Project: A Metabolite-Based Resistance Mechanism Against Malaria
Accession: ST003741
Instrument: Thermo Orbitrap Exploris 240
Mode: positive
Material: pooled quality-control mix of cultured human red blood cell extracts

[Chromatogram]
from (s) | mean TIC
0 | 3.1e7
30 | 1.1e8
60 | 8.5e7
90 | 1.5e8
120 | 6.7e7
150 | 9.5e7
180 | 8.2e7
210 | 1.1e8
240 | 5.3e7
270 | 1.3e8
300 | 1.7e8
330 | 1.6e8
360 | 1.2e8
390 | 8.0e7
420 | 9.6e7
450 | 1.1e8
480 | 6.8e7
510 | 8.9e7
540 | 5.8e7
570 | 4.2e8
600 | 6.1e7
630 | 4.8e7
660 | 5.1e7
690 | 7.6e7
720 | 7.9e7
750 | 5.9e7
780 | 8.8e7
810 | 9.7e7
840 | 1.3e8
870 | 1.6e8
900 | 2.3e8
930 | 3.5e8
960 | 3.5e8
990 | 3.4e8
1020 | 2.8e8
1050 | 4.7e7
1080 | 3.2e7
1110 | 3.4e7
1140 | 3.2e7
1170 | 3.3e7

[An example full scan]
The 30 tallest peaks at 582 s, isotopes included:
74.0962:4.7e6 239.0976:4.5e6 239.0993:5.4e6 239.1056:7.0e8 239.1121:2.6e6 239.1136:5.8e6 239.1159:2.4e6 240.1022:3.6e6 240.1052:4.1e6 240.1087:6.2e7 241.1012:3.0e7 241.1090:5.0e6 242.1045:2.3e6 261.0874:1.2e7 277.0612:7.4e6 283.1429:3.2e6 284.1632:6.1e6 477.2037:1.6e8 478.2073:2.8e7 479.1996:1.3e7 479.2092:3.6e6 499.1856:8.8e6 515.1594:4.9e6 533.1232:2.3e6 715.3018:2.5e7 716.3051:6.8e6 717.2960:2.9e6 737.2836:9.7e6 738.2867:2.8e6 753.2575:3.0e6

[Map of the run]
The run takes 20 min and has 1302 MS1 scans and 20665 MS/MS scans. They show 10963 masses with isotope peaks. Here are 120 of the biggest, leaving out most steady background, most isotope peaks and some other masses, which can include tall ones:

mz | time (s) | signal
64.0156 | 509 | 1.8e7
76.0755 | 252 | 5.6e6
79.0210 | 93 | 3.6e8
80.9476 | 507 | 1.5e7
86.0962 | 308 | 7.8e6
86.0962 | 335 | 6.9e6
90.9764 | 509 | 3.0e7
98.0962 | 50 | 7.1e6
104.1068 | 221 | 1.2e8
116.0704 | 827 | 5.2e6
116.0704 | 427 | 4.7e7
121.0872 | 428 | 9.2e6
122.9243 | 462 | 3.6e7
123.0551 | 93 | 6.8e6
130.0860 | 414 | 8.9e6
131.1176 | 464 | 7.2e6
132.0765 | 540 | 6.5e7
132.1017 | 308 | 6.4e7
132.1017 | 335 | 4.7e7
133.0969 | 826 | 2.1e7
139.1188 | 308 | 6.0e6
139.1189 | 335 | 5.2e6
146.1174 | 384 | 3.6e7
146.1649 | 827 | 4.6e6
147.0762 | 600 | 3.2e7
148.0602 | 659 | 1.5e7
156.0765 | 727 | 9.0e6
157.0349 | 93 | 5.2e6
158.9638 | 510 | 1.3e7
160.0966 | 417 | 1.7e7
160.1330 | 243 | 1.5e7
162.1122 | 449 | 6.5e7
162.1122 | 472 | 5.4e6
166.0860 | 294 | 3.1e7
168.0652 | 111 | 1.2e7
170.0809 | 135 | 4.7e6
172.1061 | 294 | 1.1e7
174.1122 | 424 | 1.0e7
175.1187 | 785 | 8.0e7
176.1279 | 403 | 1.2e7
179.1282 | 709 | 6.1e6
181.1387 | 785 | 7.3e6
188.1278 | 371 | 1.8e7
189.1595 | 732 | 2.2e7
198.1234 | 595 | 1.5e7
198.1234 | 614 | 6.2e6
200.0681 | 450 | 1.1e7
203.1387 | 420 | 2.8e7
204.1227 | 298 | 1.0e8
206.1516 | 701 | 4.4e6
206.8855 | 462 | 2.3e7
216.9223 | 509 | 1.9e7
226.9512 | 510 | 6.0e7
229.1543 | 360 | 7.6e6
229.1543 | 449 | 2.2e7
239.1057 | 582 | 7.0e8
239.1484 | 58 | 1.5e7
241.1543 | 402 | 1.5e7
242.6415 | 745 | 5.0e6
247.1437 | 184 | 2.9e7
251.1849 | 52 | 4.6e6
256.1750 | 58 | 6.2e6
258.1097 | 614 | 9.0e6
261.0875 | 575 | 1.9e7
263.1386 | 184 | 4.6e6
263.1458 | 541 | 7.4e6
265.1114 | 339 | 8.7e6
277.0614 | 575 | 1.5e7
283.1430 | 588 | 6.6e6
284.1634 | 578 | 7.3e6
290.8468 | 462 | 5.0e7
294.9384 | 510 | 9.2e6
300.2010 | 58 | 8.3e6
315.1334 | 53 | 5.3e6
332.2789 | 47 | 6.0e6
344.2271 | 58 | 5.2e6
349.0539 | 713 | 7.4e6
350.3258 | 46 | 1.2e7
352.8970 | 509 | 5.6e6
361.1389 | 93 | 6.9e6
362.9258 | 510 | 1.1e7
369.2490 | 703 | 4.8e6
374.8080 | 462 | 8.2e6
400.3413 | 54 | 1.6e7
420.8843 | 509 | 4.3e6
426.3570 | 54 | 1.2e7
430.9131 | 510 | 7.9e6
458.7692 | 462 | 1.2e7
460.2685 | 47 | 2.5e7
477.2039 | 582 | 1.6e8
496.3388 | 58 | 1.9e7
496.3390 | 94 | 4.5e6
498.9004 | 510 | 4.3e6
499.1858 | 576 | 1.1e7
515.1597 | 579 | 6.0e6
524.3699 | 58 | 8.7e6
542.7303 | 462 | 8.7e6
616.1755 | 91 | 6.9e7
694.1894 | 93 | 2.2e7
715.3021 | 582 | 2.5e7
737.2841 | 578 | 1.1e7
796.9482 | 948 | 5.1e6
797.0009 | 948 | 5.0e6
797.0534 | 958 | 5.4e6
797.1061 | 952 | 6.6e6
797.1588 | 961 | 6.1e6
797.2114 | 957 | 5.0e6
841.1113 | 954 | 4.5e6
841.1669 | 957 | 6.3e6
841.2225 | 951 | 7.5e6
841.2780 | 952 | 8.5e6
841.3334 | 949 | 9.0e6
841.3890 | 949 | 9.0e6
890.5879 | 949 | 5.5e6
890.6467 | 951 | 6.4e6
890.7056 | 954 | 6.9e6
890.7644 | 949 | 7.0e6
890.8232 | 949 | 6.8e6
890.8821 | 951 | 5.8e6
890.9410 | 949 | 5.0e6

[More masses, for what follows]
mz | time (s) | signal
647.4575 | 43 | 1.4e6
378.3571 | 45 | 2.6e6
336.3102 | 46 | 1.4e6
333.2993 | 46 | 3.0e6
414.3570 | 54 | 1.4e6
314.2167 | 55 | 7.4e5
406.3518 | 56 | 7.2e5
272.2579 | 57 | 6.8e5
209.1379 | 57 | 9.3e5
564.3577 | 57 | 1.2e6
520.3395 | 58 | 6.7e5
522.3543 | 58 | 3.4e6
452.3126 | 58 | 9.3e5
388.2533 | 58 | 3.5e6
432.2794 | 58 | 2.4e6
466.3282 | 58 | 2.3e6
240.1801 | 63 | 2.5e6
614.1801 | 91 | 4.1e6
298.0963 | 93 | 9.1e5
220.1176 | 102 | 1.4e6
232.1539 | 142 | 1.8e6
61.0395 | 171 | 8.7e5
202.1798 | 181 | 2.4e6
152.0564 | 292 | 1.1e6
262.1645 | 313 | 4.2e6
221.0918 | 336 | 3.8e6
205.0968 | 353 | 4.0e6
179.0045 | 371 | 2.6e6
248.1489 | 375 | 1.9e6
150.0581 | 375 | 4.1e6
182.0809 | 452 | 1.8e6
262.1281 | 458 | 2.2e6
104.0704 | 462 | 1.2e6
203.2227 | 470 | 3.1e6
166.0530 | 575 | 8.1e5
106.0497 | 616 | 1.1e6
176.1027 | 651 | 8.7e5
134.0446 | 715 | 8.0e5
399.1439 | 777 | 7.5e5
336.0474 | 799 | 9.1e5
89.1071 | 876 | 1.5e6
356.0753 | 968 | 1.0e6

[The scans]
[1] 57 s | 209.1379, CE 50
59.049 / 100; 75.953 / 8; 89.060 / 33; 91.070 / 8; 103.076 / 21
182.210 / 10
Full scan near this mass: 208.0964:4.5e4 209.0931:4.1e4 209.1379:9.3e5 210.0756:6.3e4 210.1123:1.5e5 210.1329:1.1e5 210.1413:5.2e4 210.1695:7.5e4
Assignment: Likely COCCOCCOCCOCCO (C9H20O5, [M+H]+). Estimated probability 0.79. Class: Organooxygen compounds.
Fragment ions: 59.049: C3H7O+; 89.060: C4H9O2+; 103.076: C5H11O2+
Possible structures for C9H20O5 [M+H]+ (probability): COCCOCCOCCOCCO: 79%; not listed: 21%

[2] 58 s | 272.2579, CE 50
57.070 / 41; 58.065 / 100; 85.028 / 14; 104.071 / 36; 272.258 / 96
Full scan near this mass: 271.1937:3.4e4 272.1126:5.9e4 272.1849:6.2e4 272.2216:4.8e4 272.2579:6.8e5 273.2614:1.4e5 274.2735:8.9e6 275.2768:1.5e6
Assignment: [M+H]+ of C16H33NO2; a weak lead is 2-(Dodecyldimethylammonio)acetate, CCCCCCCCCCCC[N+](C)(C)CC(=O)[O-] or something close to it. Estimated probability 0.67. Class: Carboxylic acids and derivatives.
Fragment ions: 57.070: C4H9+; 58.065: C3H8N+; 85.028: C4H5O2+; 104.071: C4H10NO2+; 272.258: C16H34NO2+ (precursor)

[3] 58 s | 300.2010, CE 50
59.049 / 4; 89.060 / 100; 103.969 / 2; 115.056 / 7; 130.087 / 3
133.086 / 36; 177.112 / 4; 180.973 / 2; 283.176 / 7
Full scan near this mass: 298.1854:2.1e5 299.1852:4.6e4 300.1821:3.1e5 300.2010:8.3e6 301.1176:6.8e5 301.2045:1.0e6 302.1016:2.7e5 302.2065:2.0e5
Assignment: Best structure, with high confidence: Hexaethylene glycol, OCCOCCOCCOCCOCCOCCO (C12H26O7, [M+NH4]+). Estimated probability 0.92.
Fragment ions: 89.060: C4H9O2+; 133.086: C6H13O3+; 283.176: C12H27O7+ (NH3 lost)
Possible structures for C12H26O7 [M+NH4]+ (probability): Hexaethylene glycol, OCCOCCOCCOCCOCCOCCO: 92%; not listed: 8%

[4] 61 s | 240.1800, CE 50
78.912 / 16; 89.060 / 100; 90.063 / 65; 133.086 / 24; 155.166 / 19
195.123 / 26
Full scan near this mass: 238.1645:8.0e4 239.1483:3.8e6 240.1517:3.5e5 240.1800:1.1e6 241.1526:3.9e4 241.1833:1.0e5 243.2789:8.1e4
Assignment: Likely 3,6,9,12-Tetraoxatetradecan-1-ol, CCOCCOCCOCCOCCO (C10H22O5, [M+NH4]+). Estimated probability 0.73. Class: Organooxygen compounds.
Fragment ions: 89.060: C4H9O2+; 195.123: C8H19O5+ (C2H7N lost)
Possible structures for C10H22O5 [M+NH4]+ (probability): 3,6,9,12-Tetraoxatetradecan-1-ol, CCOCCOCCOCCOCCO: 73%; not listed: 27%

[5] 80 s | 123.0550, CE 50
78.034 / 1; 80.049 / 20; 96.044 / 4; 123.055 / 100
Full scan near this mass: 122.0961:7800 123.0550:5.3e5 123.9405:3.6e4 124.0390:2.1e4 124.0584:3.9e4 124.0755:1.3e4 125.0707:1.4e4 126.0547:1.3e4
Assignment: [M+H]+ of C6H6N2O; probably Nicotinamide, NC(=O)c1cccnc1 or a near isomer. Estimated probability 0.72. Class: Pyridines and derivatives.
Fragment ions: 78.034: C5H4N+ (CH3NO lost); 80.049: C5H6N+ (HNCO lost); 96.044: C5H6NO+ (HCN lost); 123.055: C6H7N2O+ (precursor)
Possible structures for C6H6N2O [M+H]+ (probability): Nicotinamide, NC(=O)c1cccnc1: 45%; not listed: 55%

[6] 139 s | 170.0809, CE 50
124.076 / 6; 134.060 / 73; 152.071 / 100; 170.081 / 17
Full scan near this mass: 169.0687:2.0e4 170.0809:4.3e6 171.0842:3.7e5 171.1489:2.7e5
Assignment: [M+H]+ of pyridoxine (C8H11NO3); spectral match. C(O)c1c(CO)cnc(C)c1O.
Fragment ions: 124.076: C7H10NO+ (CH2O2 lost); 134.060: C8H8NO+ (2 H2O lost); 152.071: C8H10NO2+ (H2O lost); 170.081: C8H12NO3+ (precursor)

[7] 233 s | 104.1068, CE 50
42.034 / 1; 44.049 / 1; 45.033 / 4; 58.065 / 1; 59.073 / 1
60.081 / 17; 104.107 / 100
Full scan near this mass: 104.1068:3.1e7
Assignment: [M]+, C5H14NO, C[N+](C)(C)CCO, Choline [level 2] No standard was run, so an isomer is possible. Compound class: Organic nitrogen compounds / Organonitrogen compounds.
Fragment ions: 44.049: C2H6N+ (C3H8O lost); 45.033: C2H5O+ (C3H9N lost); 58.065: C3H8N+ dimethyliminium; 60.081: C3H10N+ protonated trimethylamine; 104.107: C5H14NO+ (precursor)

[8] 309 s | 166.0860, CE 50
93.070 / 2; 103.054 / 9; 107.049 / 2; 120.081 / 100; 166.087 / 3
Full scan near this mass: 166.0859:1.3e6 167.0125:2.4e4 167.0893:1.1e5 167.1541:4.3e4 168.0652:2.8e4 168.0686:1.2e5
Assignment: [M+H]+, C9H11NO2, NC(Cc1ccccc1)C(=O)O, Phenylalanine [level 2]. Class: Organic acids and derivatives / Carboxylic acids and derivatives.
Fragment ions: 93.070: C7H9+ (C2H3NO2 lost); 103.054: C8H7+ (CH5NO2 lost); 107.049: C7H7O+ (C2H5NO lost); 120.081: C8H10N+ (CH2O2 lost); 166.087: C9H12NO2+ (precursor)

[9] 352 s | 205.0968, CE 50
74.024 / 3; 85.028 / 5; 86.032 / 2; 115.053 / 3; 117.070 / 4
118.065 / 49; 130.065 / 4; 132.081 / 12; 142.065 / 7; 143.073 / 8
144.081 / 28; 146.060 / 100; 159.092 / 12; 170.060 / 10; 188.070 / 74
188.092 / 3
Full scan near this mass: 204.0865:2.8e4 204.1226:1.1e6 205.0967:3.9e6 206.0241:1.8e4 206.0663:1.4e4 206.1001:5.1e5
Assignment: Level 2: Tryptophan | C11H12N2O2 | [M+H]+ | NC(Cc1c[nH]c2ccccc12)C(=O)O.
Fragment ions: 74.024: C2H4NO2+; 115.053: C9H7+ (C2H6N2O2 lost); 117.070: C9H9+ (C2H4N2O2 lost); 118.065: C8H8N+ (C3H5NO2 lost); 130.065: C9H8N+ indolylmethyl (quinolinium); 132.081: C9H10N+ (C2H3NO2 lost); 142.065: C10H8N+ (CH5NO2 lost); 144.081: C10H10N+ (CH3NO2 lost); 146.060: C9H8NO+ (C2H5NO lost); 159.092: C10H11N2+ tryptophan immonium; 170.060: C11H8NO+ (H2O + NH3 lost); 188.070: C11H10NO2+ (NH3 lost)

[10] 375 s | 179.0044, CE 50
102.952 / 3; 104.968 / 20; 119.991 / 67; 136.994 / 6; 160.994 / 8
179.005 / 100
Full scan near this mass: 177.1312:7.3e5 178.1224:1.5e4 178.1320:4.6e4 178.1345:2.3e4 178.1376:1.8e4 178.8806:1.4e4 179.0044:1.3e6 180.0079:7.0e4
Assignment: Level 2: Arsenobetaine | C5H11AsO2 | [M+H]+ | C[As+](C)(C)CC(=O)[O-]

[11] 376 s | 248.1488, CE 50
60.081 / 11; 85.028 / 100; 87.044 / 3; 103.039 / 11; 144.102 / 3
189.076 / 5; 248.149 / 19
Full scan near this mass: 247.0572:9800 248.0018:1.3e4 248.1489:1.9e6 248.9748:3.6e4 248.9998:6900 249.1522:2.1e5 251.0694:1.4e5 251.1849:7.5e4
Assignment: [M+H]+ of CAR 4:0;O, C11H21NO5; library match, given at the level the spectrum supports.
Fragment ions: 60.081: C3H10N+; 85.028: C4H5O2+; 103.039: C4H7O3+; 144.102: C7H14NO2+; 189.076: C8H13O5+ (C3H9N lost); 248.149: C11H22NO5+ (precursor)

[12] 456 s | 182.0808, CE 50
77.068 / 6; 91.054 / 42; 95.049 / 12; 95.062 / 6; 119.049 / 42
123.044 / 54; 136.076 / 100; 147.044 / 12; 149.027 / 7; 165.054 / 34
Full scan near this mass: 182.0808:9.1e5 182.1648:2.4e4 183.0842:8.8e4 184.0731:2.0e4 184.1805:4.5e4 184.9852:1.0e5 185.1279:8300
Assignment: C9H11NO3, seen as [M+H]+. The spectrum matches Tyrosine, c1cc(CC(N)C(=O)O)ccc1O (MSI level 2). Compound class: Organic acids and derivatives > Carboxylic acids and derivatives.
Fragment ions: 91.054: C7H7+ (C2H5NO3 lost); 95.049: C6H7O+ (C3H5NO2 lost); 119.049: C8H7O+ (CH5NO2 lost); 123.044: C7H7O2+ (C2H5NO lost); 136.076: C8H10NO+ (CH2O2 lost); 147.044: C9H7O2+ (H2O + NH3 lost); 165.054: C9H9O3+ (NH3 lost)

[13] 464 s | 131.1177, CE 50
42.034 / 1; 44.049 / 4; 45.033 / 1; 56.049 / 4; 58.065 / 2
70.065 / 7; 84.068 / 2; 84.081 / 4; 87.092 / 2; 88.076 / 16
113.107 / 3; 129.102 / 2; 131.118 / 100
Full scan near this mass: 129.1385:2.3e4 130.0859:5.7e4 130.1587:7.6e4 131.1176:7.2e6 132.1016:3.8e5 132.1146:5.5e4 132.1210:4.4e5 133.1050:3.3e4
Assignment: Putatively 1-Piperazineethanol (C6H14N2O, [M+H]+): OCCN1CCNCC1.
Fragment ions: 44.049: C2H6N+ (C4H9NO lost); 56.049: C3H6N+ (C3H9NO lost); 58.065: C3H8N+ (C3H7NO lost); 70.065: C4H8N+ (C2H7NO lost); 84.081: C5H10N+ (CH5NO lost); 88.076: C4H10NO+ (C2H5N lost); 113.107: C6H13N2+ (H2O lost); 131.118: C6H15N2O+ (precursor)

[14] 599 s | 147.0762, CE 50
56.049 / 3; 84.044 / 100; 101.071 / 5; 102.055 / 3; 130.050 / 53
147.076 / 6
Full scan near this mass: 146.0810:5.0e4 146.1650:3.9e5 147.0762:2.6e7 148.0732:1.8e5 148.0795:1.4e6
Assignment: [M+H]+, C5H10N2O3, N=C(O)CCC(N)C(=O)O, Glutamine [level 2]. Belongs to Carboxylic acids and derivatives.
Fragment ions: 56.049: C3H6N+ (C2H5NO3 lost); 84.044: C4H6NO+ (CH5NO2 lost); 101.071: C4H9N2O+ (CH2O2 lost); 102.055: C4H8NO2+ (CH3NO lost); 130.050: C5H8NO3+ (NH3 lost); 147.076: C5H11N2O3+ (precursor)

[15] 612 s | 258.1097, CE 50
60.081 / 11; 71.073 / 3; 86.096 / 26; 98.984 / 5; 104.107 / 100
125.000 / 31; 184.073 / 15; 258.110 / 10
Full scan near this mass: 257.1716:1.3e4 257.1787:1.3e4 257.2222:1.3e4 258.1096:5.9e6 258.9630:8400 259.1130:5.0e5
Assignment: C8H20NO6P, seen as [M+H]+. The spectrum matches Glycero-3-phosphocholine, OCC(O)COP(=O)([O-])OCC[N+](C)(C)C (MSI level 2). Compound class: Glycerophospholipids.
Fragment ions: 60.081: C3H10N+; 86.096: C5H12N+; 98.984: H4O4P+; 104.107: C5H14NO+; 125.000: C2H6O4P+; 184.073: C5H15NO4P+ (C3H6O2 lost); 258.110: C8H21NO6P+ (precursor)

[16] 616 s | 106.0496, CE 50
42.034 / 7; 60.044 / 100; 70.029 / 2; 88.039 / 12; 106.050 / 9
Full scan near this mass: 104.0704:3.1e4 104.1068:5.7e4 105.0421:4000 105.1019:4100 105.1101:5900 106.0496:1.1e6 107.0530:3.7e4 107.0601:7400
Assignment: Likely SERINE, NC(CO)C(=O)O (C3H7NO3, [M+H]+). Estimated probability 0.85. Class: Carboxylic acids and derivatives.
Fragment ions: 42.034: C2H4N+ (CH2O2 + H2O lost); 60.044: C2H6NO+ (CH2O2 lost); 88.039: C3H6NO2+ (H2O lost); 106.050: C3H8NO3+ (precursor)
Possible structures for C3H7NO3 [M+H]+ (probability): SERINE, NC(CO)C(=O)O: 85%; not listed: 15%

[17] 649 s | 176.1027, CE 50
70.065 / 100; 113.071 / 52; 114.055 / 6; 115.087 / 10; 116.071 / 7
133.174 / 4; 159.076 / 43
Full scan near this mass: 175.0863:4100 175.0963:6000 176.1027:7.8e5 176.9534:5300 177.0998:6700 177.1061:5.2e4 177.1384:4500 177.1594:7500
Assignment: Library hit: Citrulline; C6H13N3O3; [M+H]+; NC(=O)NCCCC(N)C(=O)O. Class: Organic acids and derivatives > Carboxylic acids and derivatives.
Fragment ions: 70.065: C4H8N+; 113.071: C5H9N2O+ (CH5NO2 lost); 114.055: C5H8NO2+ (CH6N2O lost); 115.087: C5H11N2O+ (CH3NO2 lost); 116.071: C5H10NO2+ (CH4N2O lost); 159.076: C6H11N2O3+ (NH3 lost)

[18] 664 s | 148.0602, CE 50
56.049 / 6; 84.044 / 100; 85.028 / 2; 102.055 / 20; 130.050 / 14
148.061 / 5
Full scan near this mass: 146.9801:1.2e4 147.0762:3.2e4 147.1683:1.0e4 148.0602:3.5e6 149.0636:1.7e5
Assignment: Level 2: glutamic acid | C5H9NO4 | [M+H]+ | OC(=O)C(N)CCC(=O)O. (Carboxylic acids and derivatives).
Fragment ions: 56.049: C3H6N+ (C2H4O4 lost); 84.044: C4H6NO+ (CH2O2 + H2O lost); 85.028: C4H5O2+ (CH5NO2 lost); 102.055: C4H8NO2+ (CH2O2 lost); 130.050: C5H8NO3+ (H2O lost); 148.061: C5H10NO4+ (precursor)

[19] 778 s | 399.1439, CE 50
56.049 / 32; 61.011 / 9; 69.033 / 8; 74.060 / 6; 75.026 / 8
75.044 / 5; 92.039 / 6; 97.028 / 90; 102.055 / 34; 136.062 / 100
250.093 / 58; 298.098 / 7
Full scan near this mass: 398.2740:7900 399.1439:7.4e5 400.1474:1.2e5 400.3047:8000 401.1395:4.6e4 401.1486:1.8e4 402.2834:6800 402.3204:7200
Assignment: Neutral formula C15H22N6O5S ([M+H]+); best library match S-adenosyl-L-methionine, SMILES C[S+](CCC(N)C(=O)[O-])CC1OC(n2cnc3c(N)ncnc32)C(O)C1O. Class: Nucleosides, nucleotides, and analogues > 5-deoxyribonucleosides.
Fragment ions: 56.049: C3H6N+; 61.011: C2H5S+; 69.033: C4H5O+; 74.060: C3H8NO+; 75.026: C3H7S+; 97.028: C5H5O2+; 102.055: C4H8NO2+; 136.062: C5H6N5+ protonated adenine; 250.093: C10H12N5O3+

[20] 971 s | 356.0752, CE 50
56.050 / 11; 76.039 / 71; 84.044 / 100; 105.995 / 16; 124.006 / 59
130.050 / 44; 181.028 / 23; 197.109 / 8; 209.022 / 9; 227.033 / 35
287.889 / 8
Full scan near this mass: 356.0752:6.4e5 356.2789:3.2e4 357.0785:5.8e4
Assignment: [M+H]+ of C10H17N3O9S; probably Glutathionesulfonic acid, NC(CCC(=O)NC(CS(=O)(=O)O)C(=O)NCC(=O)O)C(=O)O or a near isomer. Estimated probability 0.76. Class: Carboxylic acids and derivatives.
Fragment ions: 56.050: C3H6N+; 76.039: C2H6NO2+; 84.044: C4H6NO+; 105.995: C2H4NO2S+; 124.006: C2H6NO3S+; 130.050: C5H8NO3+; 181.028: C4H9N2O4S+; 209.022: C5H9N2O5S+; 227.033: C5H11N2O6S+

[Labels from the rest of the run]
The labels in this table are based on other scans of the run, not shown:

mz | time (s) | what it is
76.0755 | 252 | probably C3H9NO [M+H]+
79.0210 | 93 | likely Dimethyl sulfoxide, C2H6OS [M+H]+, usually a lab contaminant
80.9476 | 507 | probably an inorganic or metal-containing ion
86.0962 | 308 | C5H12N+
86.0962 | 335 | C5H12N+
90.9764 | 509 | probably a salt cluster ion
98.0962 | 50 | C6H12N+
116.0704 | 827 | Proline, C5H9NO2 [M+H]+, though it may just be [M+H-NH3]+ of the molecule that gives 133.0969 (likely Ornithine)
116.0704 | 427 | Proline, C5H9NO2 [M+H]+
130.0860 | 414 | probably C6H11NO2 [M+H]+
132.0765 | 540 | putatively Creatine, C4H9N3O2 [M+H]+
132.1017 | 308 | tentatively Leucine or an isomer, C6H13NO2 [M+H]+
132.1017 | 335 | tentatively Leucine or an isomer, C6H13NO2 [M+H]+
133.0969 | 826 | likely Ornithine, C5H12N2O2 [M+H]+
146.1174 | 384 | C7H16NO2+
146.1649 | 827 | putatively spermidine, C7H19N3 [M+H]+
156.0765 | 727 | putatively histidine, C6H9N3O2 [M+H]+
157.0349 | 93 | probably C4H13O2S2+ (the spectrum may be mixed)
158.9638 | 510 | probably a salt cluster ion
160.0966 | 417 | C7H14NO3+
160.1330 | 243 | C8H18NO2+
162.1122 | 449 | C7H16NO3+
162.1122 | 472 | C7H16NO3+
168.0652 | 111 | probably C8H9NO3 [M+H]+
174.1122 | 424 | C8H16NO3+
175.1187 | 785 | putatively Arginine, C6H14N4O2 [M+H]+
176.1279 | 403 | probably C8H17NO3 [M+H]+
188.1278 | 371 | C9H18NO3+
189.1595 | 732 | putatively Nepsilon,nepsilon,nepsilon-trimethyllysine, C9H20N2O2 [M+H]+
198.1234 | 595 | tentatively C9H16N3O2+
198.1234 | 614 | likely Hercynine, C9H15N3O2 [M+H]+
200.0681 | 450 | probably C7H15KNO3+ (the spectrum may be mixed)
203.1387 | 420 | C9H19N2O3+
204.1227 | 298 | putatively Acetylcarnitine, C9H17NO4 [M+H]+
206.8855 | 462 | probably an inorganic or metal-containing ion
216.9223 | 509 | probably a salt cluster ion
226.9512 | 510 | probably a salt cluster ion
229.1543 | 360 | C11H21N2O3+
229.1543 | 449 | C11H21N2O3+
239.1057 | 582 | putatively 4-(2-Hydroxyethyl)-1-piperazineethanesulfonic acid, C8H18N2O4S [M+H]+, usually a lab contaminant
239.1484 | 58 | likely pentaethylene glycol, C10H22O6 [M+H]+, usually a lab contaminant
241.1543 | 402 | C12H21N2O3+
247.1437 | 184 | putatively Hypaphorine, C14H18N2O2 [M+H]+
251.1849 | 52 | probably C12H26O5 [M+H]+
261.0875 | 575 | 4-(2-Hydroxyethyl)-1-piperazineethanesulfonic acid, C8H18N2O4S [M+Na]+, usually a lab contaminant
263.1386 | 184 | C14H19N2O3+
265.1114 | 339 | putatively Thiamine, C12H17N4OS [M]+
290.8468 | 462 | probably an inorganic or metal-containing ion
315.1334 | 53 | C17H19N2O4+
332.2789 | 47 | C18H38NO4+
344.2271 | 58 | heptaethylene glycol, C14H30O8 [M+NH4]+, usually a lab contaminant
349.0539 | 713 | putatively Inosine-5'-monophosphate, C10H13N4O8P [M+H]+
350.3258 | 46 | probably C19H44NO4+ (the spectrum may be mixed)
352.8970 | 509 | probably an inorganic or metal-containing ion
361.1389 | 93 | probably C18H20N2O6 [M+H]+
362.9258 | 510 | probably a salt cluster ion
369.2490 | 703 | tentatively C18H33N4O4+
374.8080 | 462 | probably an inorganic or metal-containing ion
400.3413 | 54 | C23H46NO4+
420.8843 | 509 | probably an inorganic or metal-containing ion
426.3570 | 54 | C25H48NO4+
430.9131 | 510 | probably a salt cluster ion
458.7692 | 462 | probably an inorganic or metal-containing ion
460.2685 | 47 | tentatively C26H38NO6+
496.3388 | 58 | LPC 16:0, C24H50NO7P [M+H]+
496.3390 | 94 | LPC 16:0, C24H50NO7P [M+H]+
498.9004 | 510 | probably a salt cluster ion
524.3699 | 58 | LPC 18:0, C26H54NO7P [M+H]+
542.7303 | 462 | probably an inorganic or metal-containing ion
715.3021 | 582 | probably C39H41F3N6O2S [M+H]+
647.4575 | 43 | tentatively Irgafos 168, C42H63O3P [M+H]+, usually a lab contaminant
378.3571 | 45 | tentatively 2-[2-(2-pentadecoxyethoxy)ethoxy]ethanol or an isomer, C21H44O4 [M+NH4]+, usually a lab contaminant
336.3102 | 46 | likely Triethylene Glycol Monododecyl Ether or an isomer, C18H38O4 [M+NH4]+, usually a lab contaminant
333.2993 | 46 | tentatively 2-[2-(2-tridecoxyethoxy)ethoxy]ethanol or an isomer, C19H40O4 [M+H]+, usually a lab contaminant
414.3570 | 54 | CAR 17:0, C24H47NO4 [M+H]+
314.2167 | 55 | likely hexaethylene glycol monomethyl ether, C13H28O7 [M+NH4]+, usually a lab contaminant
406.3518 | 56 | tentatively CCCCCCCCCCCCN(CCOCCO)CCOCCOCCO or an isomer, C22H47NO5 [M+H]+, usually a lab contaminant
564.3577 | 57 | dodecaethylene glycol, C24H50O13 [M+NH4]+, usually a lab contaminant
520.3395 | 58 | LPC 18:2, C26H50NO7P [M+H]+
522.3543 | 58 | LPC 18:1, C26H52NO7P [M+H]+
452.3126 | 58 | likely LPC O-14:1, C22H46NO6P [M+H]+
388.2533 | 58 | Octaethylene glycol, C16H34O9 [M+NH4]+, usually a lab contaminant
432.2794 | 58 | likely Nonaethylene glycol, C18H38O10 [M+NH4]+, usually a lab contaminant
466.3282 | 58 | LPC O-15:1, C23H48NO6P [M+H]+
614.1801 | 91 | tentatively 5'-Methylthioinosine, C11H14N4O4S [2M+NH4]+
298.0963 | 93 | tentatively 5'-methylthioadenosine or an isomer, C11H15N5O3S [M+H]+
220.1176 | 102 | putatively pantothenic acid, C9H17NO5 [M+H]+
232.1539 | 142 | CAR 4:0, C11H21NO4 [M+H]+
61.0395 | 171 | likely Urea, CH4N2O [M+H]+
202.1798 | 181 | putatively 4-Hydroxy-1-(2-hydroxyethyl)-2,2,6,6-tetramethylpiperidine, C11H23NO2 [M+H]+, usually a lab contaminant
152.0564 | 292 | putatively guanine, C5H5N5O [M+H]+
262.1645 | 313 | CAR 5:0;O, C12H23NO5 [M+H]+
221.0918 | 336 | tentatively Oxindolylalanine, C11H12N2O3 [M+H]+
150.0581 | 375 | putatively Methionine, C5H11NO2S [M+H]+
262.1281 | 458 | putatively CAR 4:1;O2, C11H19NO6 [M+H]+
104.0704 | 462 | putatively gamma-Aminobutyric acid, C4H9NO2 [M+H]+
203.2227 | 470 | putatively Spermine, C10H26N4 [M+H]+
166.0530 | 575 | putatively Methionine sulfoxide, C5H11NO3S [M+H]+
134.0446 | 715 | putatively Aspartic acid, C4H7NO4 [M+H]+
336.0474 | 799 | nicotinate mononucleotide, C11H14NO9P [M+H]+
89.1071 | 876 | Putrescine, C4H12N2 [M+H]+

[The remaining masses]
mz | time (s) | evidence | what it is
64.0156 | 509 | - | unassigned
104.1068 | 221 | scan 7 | putatively Choline, C5H14NO [M]+
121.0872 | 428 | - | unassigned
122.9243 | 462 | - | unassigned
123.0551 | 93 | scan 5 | likely Nicotinamide or an isomer, C6H6N2O [M+H]+
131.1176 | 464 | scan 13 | putatively 1-Piperazineethanol, C6H14N2O [M+H]+, usually a lab contaminant
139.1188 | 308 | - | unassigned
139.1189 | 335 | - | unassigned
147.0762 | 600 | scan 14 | putatively Glutamine, C5H10N2O3 [M+H]+
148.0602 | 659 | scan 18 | putatively glutamic acid, C5H9NO4 [M+H]+
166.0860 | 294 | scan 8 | putatively Phenylalanine, C9H11NO2 [M+H]+
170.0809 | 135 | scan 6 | putatively pyridoxine, C8H11NO3 [M+H]+
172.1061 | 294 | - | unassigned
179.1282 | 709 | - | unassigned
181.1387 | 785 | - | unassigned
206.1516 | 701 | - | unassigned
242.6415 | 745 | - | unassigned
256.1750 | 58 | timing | probably [M+NH4]+ of the molecule that gives 239.1484 (likely pentaethylene glycol), usually a lab contaminant
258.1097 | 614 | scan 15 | putatively Glycero-3-phosphocholine, C8H20NO6P [M+H]+
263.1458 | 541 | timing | probably [2M+H]+ of the molecule that gives 132.0765 (putatively Creatine)
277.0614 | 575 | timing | probably [M+K]+ of the molecule that gives 261.0875 (C8H18N2O4S), usually a lab contaminant
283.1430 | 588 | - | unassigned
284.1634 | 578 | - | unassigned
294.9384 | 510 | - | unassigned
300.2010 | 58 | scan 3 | Hexaethylene glycol, C12H26O7 [M+NH4]+, usually a lab contaminant
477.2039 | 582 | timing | probably [2M+H]+ of the molecule that gives 239.1057 (C8H18N2O4S), usually a lab contaminant
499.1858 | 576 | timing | probably [2M+Na]+ of the molecule that gives 261.0875 (C8H18N2O4S), usually a lab contaminant
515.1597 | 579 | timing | probably [2M+K]+ of the molecule that gives 261.0875 (C8H18N2O4S), usually a lab contaminant
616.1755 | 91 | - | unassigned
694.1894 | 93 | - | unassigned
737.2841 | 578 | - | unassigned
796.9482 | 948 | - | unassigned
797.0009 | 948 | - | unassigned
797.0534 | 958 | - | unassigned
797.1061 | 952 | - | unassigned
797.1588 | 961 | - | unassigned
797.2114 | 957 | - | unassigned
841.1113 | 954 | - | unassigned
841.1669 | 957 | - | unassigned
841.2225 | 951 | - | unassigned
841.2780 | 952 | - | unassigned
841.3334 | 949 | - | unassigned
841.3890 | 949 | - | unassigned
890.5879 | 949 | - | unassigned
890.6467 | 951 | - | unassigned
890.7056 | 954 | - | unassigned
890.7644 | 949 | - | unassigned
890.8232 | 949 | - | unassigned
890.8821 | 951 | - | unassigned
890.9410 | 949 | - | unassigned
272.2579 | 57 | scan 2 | tentatively 2-(Dodecyldimethylammonio)acetate or an isomer, C16H33NO2 [M+H]+, usually a lab contaminant
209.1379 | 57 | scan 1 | likely COCCOCCOCCOCCO, C9H20O5 [M+H]+, usually a lab contaminant
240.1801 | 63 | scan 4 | likely 3,6,9,12-Tetraoxatetradecan-1-ol, C10H22O5 [M+NH4]+, usually a lab contaminant
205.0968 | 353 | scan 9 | putatively Tryptophan, C11H12N2O2 [M+H]+
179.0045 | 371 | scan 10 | putatively Arsenobetaine, C5H11AsO2 [M+H]+
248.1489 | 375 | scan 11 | putatively CAR 4:0;O, C11H21NO5 [M+H]+
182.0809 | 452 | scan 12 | putatively Tyrosine, C9H11NO3 [M+H]+
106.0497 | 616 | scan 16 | likely SERINE, C3H7NO3 [M+H]+
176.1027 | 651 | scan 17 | putatively Citrulline, C6H13N3O3 [M+H]+
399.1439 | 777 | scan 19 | putatively S-adenosyl-L-methionine, C15H22N6O5S [M+H]+
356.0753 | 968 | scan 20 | likely Glutathionesulfonic acid or an isomer, C10H17N3O9S [M+H]+

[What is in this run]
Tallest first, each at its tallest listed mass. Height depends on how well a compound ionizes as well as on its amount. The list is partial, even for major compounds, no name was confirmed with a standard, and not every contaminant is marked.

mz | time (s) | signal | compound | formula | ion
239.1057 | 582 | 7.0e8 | putatively 4-(2-Hydroxyethyl)-1-piperazineethanesulfonic acid, usually a lab contaminant | C8H18N2O4S | [M+H]+
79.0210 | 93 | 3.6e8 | likely Dimethyl sulfoxide, usually a lab contaminant | C2H6OS | [M+H]+
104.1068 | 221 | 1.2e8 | putatively Choline | C5H14NO | [M]+
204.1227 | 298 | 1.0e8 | putatively Acetylcarnitine | C9H17NO4 | [M+H]+
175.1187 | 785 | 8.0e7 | putatively Arginine | C6H14N4O2 | [M+H]+
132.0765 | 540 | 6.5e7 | putatively Creatine | C4H9N3O2 | [M+H]+
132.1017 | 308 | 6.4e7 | tentatively Leucine or an isomer | C6H13NO2 | [M+H]+
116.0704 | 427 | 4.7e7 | Proline | C5H9NO2 | [M+H]+
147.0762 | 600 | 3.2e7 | putatively Glutamine | C5H10N2O3 | [M+H]+
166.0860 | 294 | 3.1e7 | putatively Phenylalanine | C9H11NO2 | [M+H]+
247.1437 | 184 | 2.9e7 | putatively Hypaphorine | C14H18N2O2 | [M+H]+
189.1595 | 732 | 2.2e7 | putatively Nepsilon,nepsilon,nepsilon-trimethyllysine | C9H20N2O2 | [M+H]+
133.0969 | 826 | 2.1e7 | likely Ornithine | C5H12N2O2 | [M+H]+
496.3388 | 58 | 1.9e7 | LPC 16:0 | C24H50NO7P | [M+H]+
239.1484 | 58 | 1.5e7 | likely pentaethylene glycol, usually a lab contaminant | C10H22O6 | [M+H]+
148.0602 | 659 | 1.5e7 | putatively glutamic acid | C5H9NO4 | [M+H]+
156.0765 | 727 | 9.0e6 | putatively histidine | C6H9N3O2 | [M+H]+
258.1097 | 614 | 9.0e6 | putatively Glycero-3-phosphocholine | C8H20NO6P | [M+H]+
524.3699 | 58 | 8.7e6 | LPC 18:0 | C26H54NO7P | [M+H]+
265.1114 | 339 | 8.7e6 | putatively Thiamine | C12H17N4OS | [M]+
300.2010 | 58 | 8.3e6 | Hexaethylene glycol, usually a lab contaminant | C12H26O7 | [M+NH4]+
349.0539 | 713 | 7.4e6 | putatively Inosine-5'-monophosphate | C10H13N4O8P | [M+H]+
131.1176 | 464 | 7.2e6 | putatively 1-Piperazineethanol, usually a lab contaminant | C6H14N2O | [M+H]+
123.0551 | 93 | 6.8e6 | likely Nicotinamide or an isomer | C6H6N2O | [M+H]+
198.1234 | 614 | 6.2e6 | likely Hercynine | C9H15N3O2 | [M+H]+
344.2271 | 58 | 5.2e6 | heptaethylene glycol, usually a lab contaminant | C14H30O8 | [M+NH4]+
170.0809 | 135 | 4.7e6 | putatively pyridoxine | C8H11NO3 | [M+H]+
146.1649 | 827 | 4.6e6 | putatively spermidine | C7H19N3 | [M+H]+
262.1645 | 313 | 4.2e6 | CAR 5:0;O | C12H23NO5 | [M+H]+
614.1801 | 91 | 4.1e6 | tentatively 5'-Methylthioinosine | C11H14N4O4S | [2M+NH4]+
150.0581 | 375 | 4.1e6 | putatively Methionine | C5H11NO2S | [M+H]+
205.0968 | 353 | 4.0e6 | putatively Tryptophan | C11H12N2O2 | [M+H]+
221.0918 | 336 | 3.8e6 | tentatively Oxindolylalanine | C11H12N2O3 | [M+H]+
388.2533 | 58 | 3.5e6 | Octaethylene glycol, usually a lab contaminant | C16H34O9 | [M+NH4]+
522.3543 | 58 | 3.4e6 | LPC 18:1 | C26H52NO7P | [M+H]+
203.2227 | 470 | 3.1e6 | putatively Spermine | C10H26N4 | [M+H]+
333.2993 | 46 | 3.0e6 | tentatively 2-[2-(2-tridecoxyethoxy)ethoxy]ethanol or an isomer, usually a lab contaminant | C19H40O4 | [M+H]+
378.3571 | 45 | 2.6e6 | tentatively 2-[2-(2-pentadecoxyethoxy)ethoxy]ethanol or an isomer, usually a lab contaminant | C21H44O4 | [M+NH4]+
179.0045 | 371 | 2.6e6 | putatively Arsenobetaine | C5H11AsO2 | [M+H]+
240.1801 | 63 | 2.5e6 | likely 3,6,9,12-Tetraoxatetradecan-1-ol, usually a lab contaminant | C10H22O5 | [M+NH4]+
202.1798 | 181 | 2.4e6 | putatively 4-Hydroxy-1-(2-hydroxyethyl)-2,2,6,6-tetramethylpiperidine, usually a lab contaminant | C11H23NO2 | [M+H]+
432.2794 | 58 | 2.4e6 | likely Nonaethylene glycol, usually a lab contaminant | C18H38O10 | [M+NH4]+
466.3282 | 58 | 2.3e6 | LPC O-15:1 | C23H48NO6P | [M+H]+
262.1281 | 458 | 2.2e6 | putatively CAR 4:1;O2 | C11H19NO6 | [M+H]+
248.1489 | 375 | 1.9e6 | putatively CAR 4:0;O | C11H21NO5 | [M+H]+
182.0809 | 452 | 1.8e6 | putatively Tyrosine | C9H11NO3 | [M+H]+
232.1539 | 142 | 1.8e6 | CAR 4:0 | C11H21NO4 | [M+H]+
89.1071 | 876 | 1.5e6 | Putrescine | C4H12N2 | [M+H]+
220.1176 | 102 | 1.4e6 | putatively pantothenic acid | C9H17NO5 | [M+H]+
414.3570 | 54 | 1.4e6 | CAR 17:0 | C24H47NO4 | [M+H]+
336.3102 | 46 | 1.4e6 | likely Triethylene Glycol Monododecyl Ether or an isomer, usually a lab contaminant | C18H38O4 | [M+NH4]+
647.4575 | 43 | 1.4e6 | tentatively Irgafos 168, usually a lab contaminant | C42H63O3P | [M+H]+
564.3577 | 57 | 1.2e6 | dodecaethylene glycol, usually a lab contaminant | C24H50O13 | [M+NH4]+
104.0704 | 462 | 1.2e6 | putatively gamma-Aminobutyric acid | C4H9NO2 | [M+H]+
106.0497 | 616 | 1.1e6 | likely SERINE | C3H7NO3 | [M+H]+
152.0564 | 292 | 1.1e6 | putatively guanine | C5H5N5O | [M+H]+
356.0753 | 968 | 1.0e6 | likely Glutathionesulfonic acid or an isomer | C10H17N3O9S | [M+H]+
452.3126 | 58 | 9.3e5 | likely LPC O-14:1 | C22H46NO6P | [M+H]+
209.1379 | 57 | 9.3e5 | likely COCCOCCOCCOCCO, usually a lab contaminant | C9H20O5 | [M+H]+
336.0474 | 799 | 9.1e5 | nicotinate mononucleotide | C11H14NO9P | [M+H]+
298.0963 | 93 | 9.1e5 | tentatively 5'-methylthioadenosine or an isomer | C11H15N5O3S | [M+H]+
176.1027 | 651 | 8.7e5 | putatively Citrulline | C6H13N3O3 | [M+H]+
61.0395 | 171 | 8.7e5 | likely Urea | CH4N2O | [M+H]+
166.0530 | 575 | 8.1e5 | putatively Methionine sulfoxide | C5H11NO3S | [M+H]+
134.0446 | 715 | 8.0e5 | putatively Aspartic acid | C4H7NO4 | [M+H]+
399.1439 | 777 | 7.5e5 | putatively S-adenosyl-L-methionine | C15H22N6O5S | [M+H]+
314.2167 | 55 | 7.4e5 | likely hexaethylene glycol monomethyl ether, usually a lab contaminant | C13H28O7 | [M+NH4]+
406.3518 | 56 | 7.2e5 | tentatively CCCCCCCCCCCCN(CCOCCO)CCOCCOCCO or an isomer, usually a lab contaminant | C22H47NO5 | [M+H]+
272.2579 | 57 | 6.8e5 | tentatively 2-(Dodecyldimethylammonio)acetate or an isomer, usually a lab contaminant | C16H33NO2 | [M+H]+
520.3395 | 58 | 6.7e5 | LPC 18:2 | C26H50NO7P | [M+H]+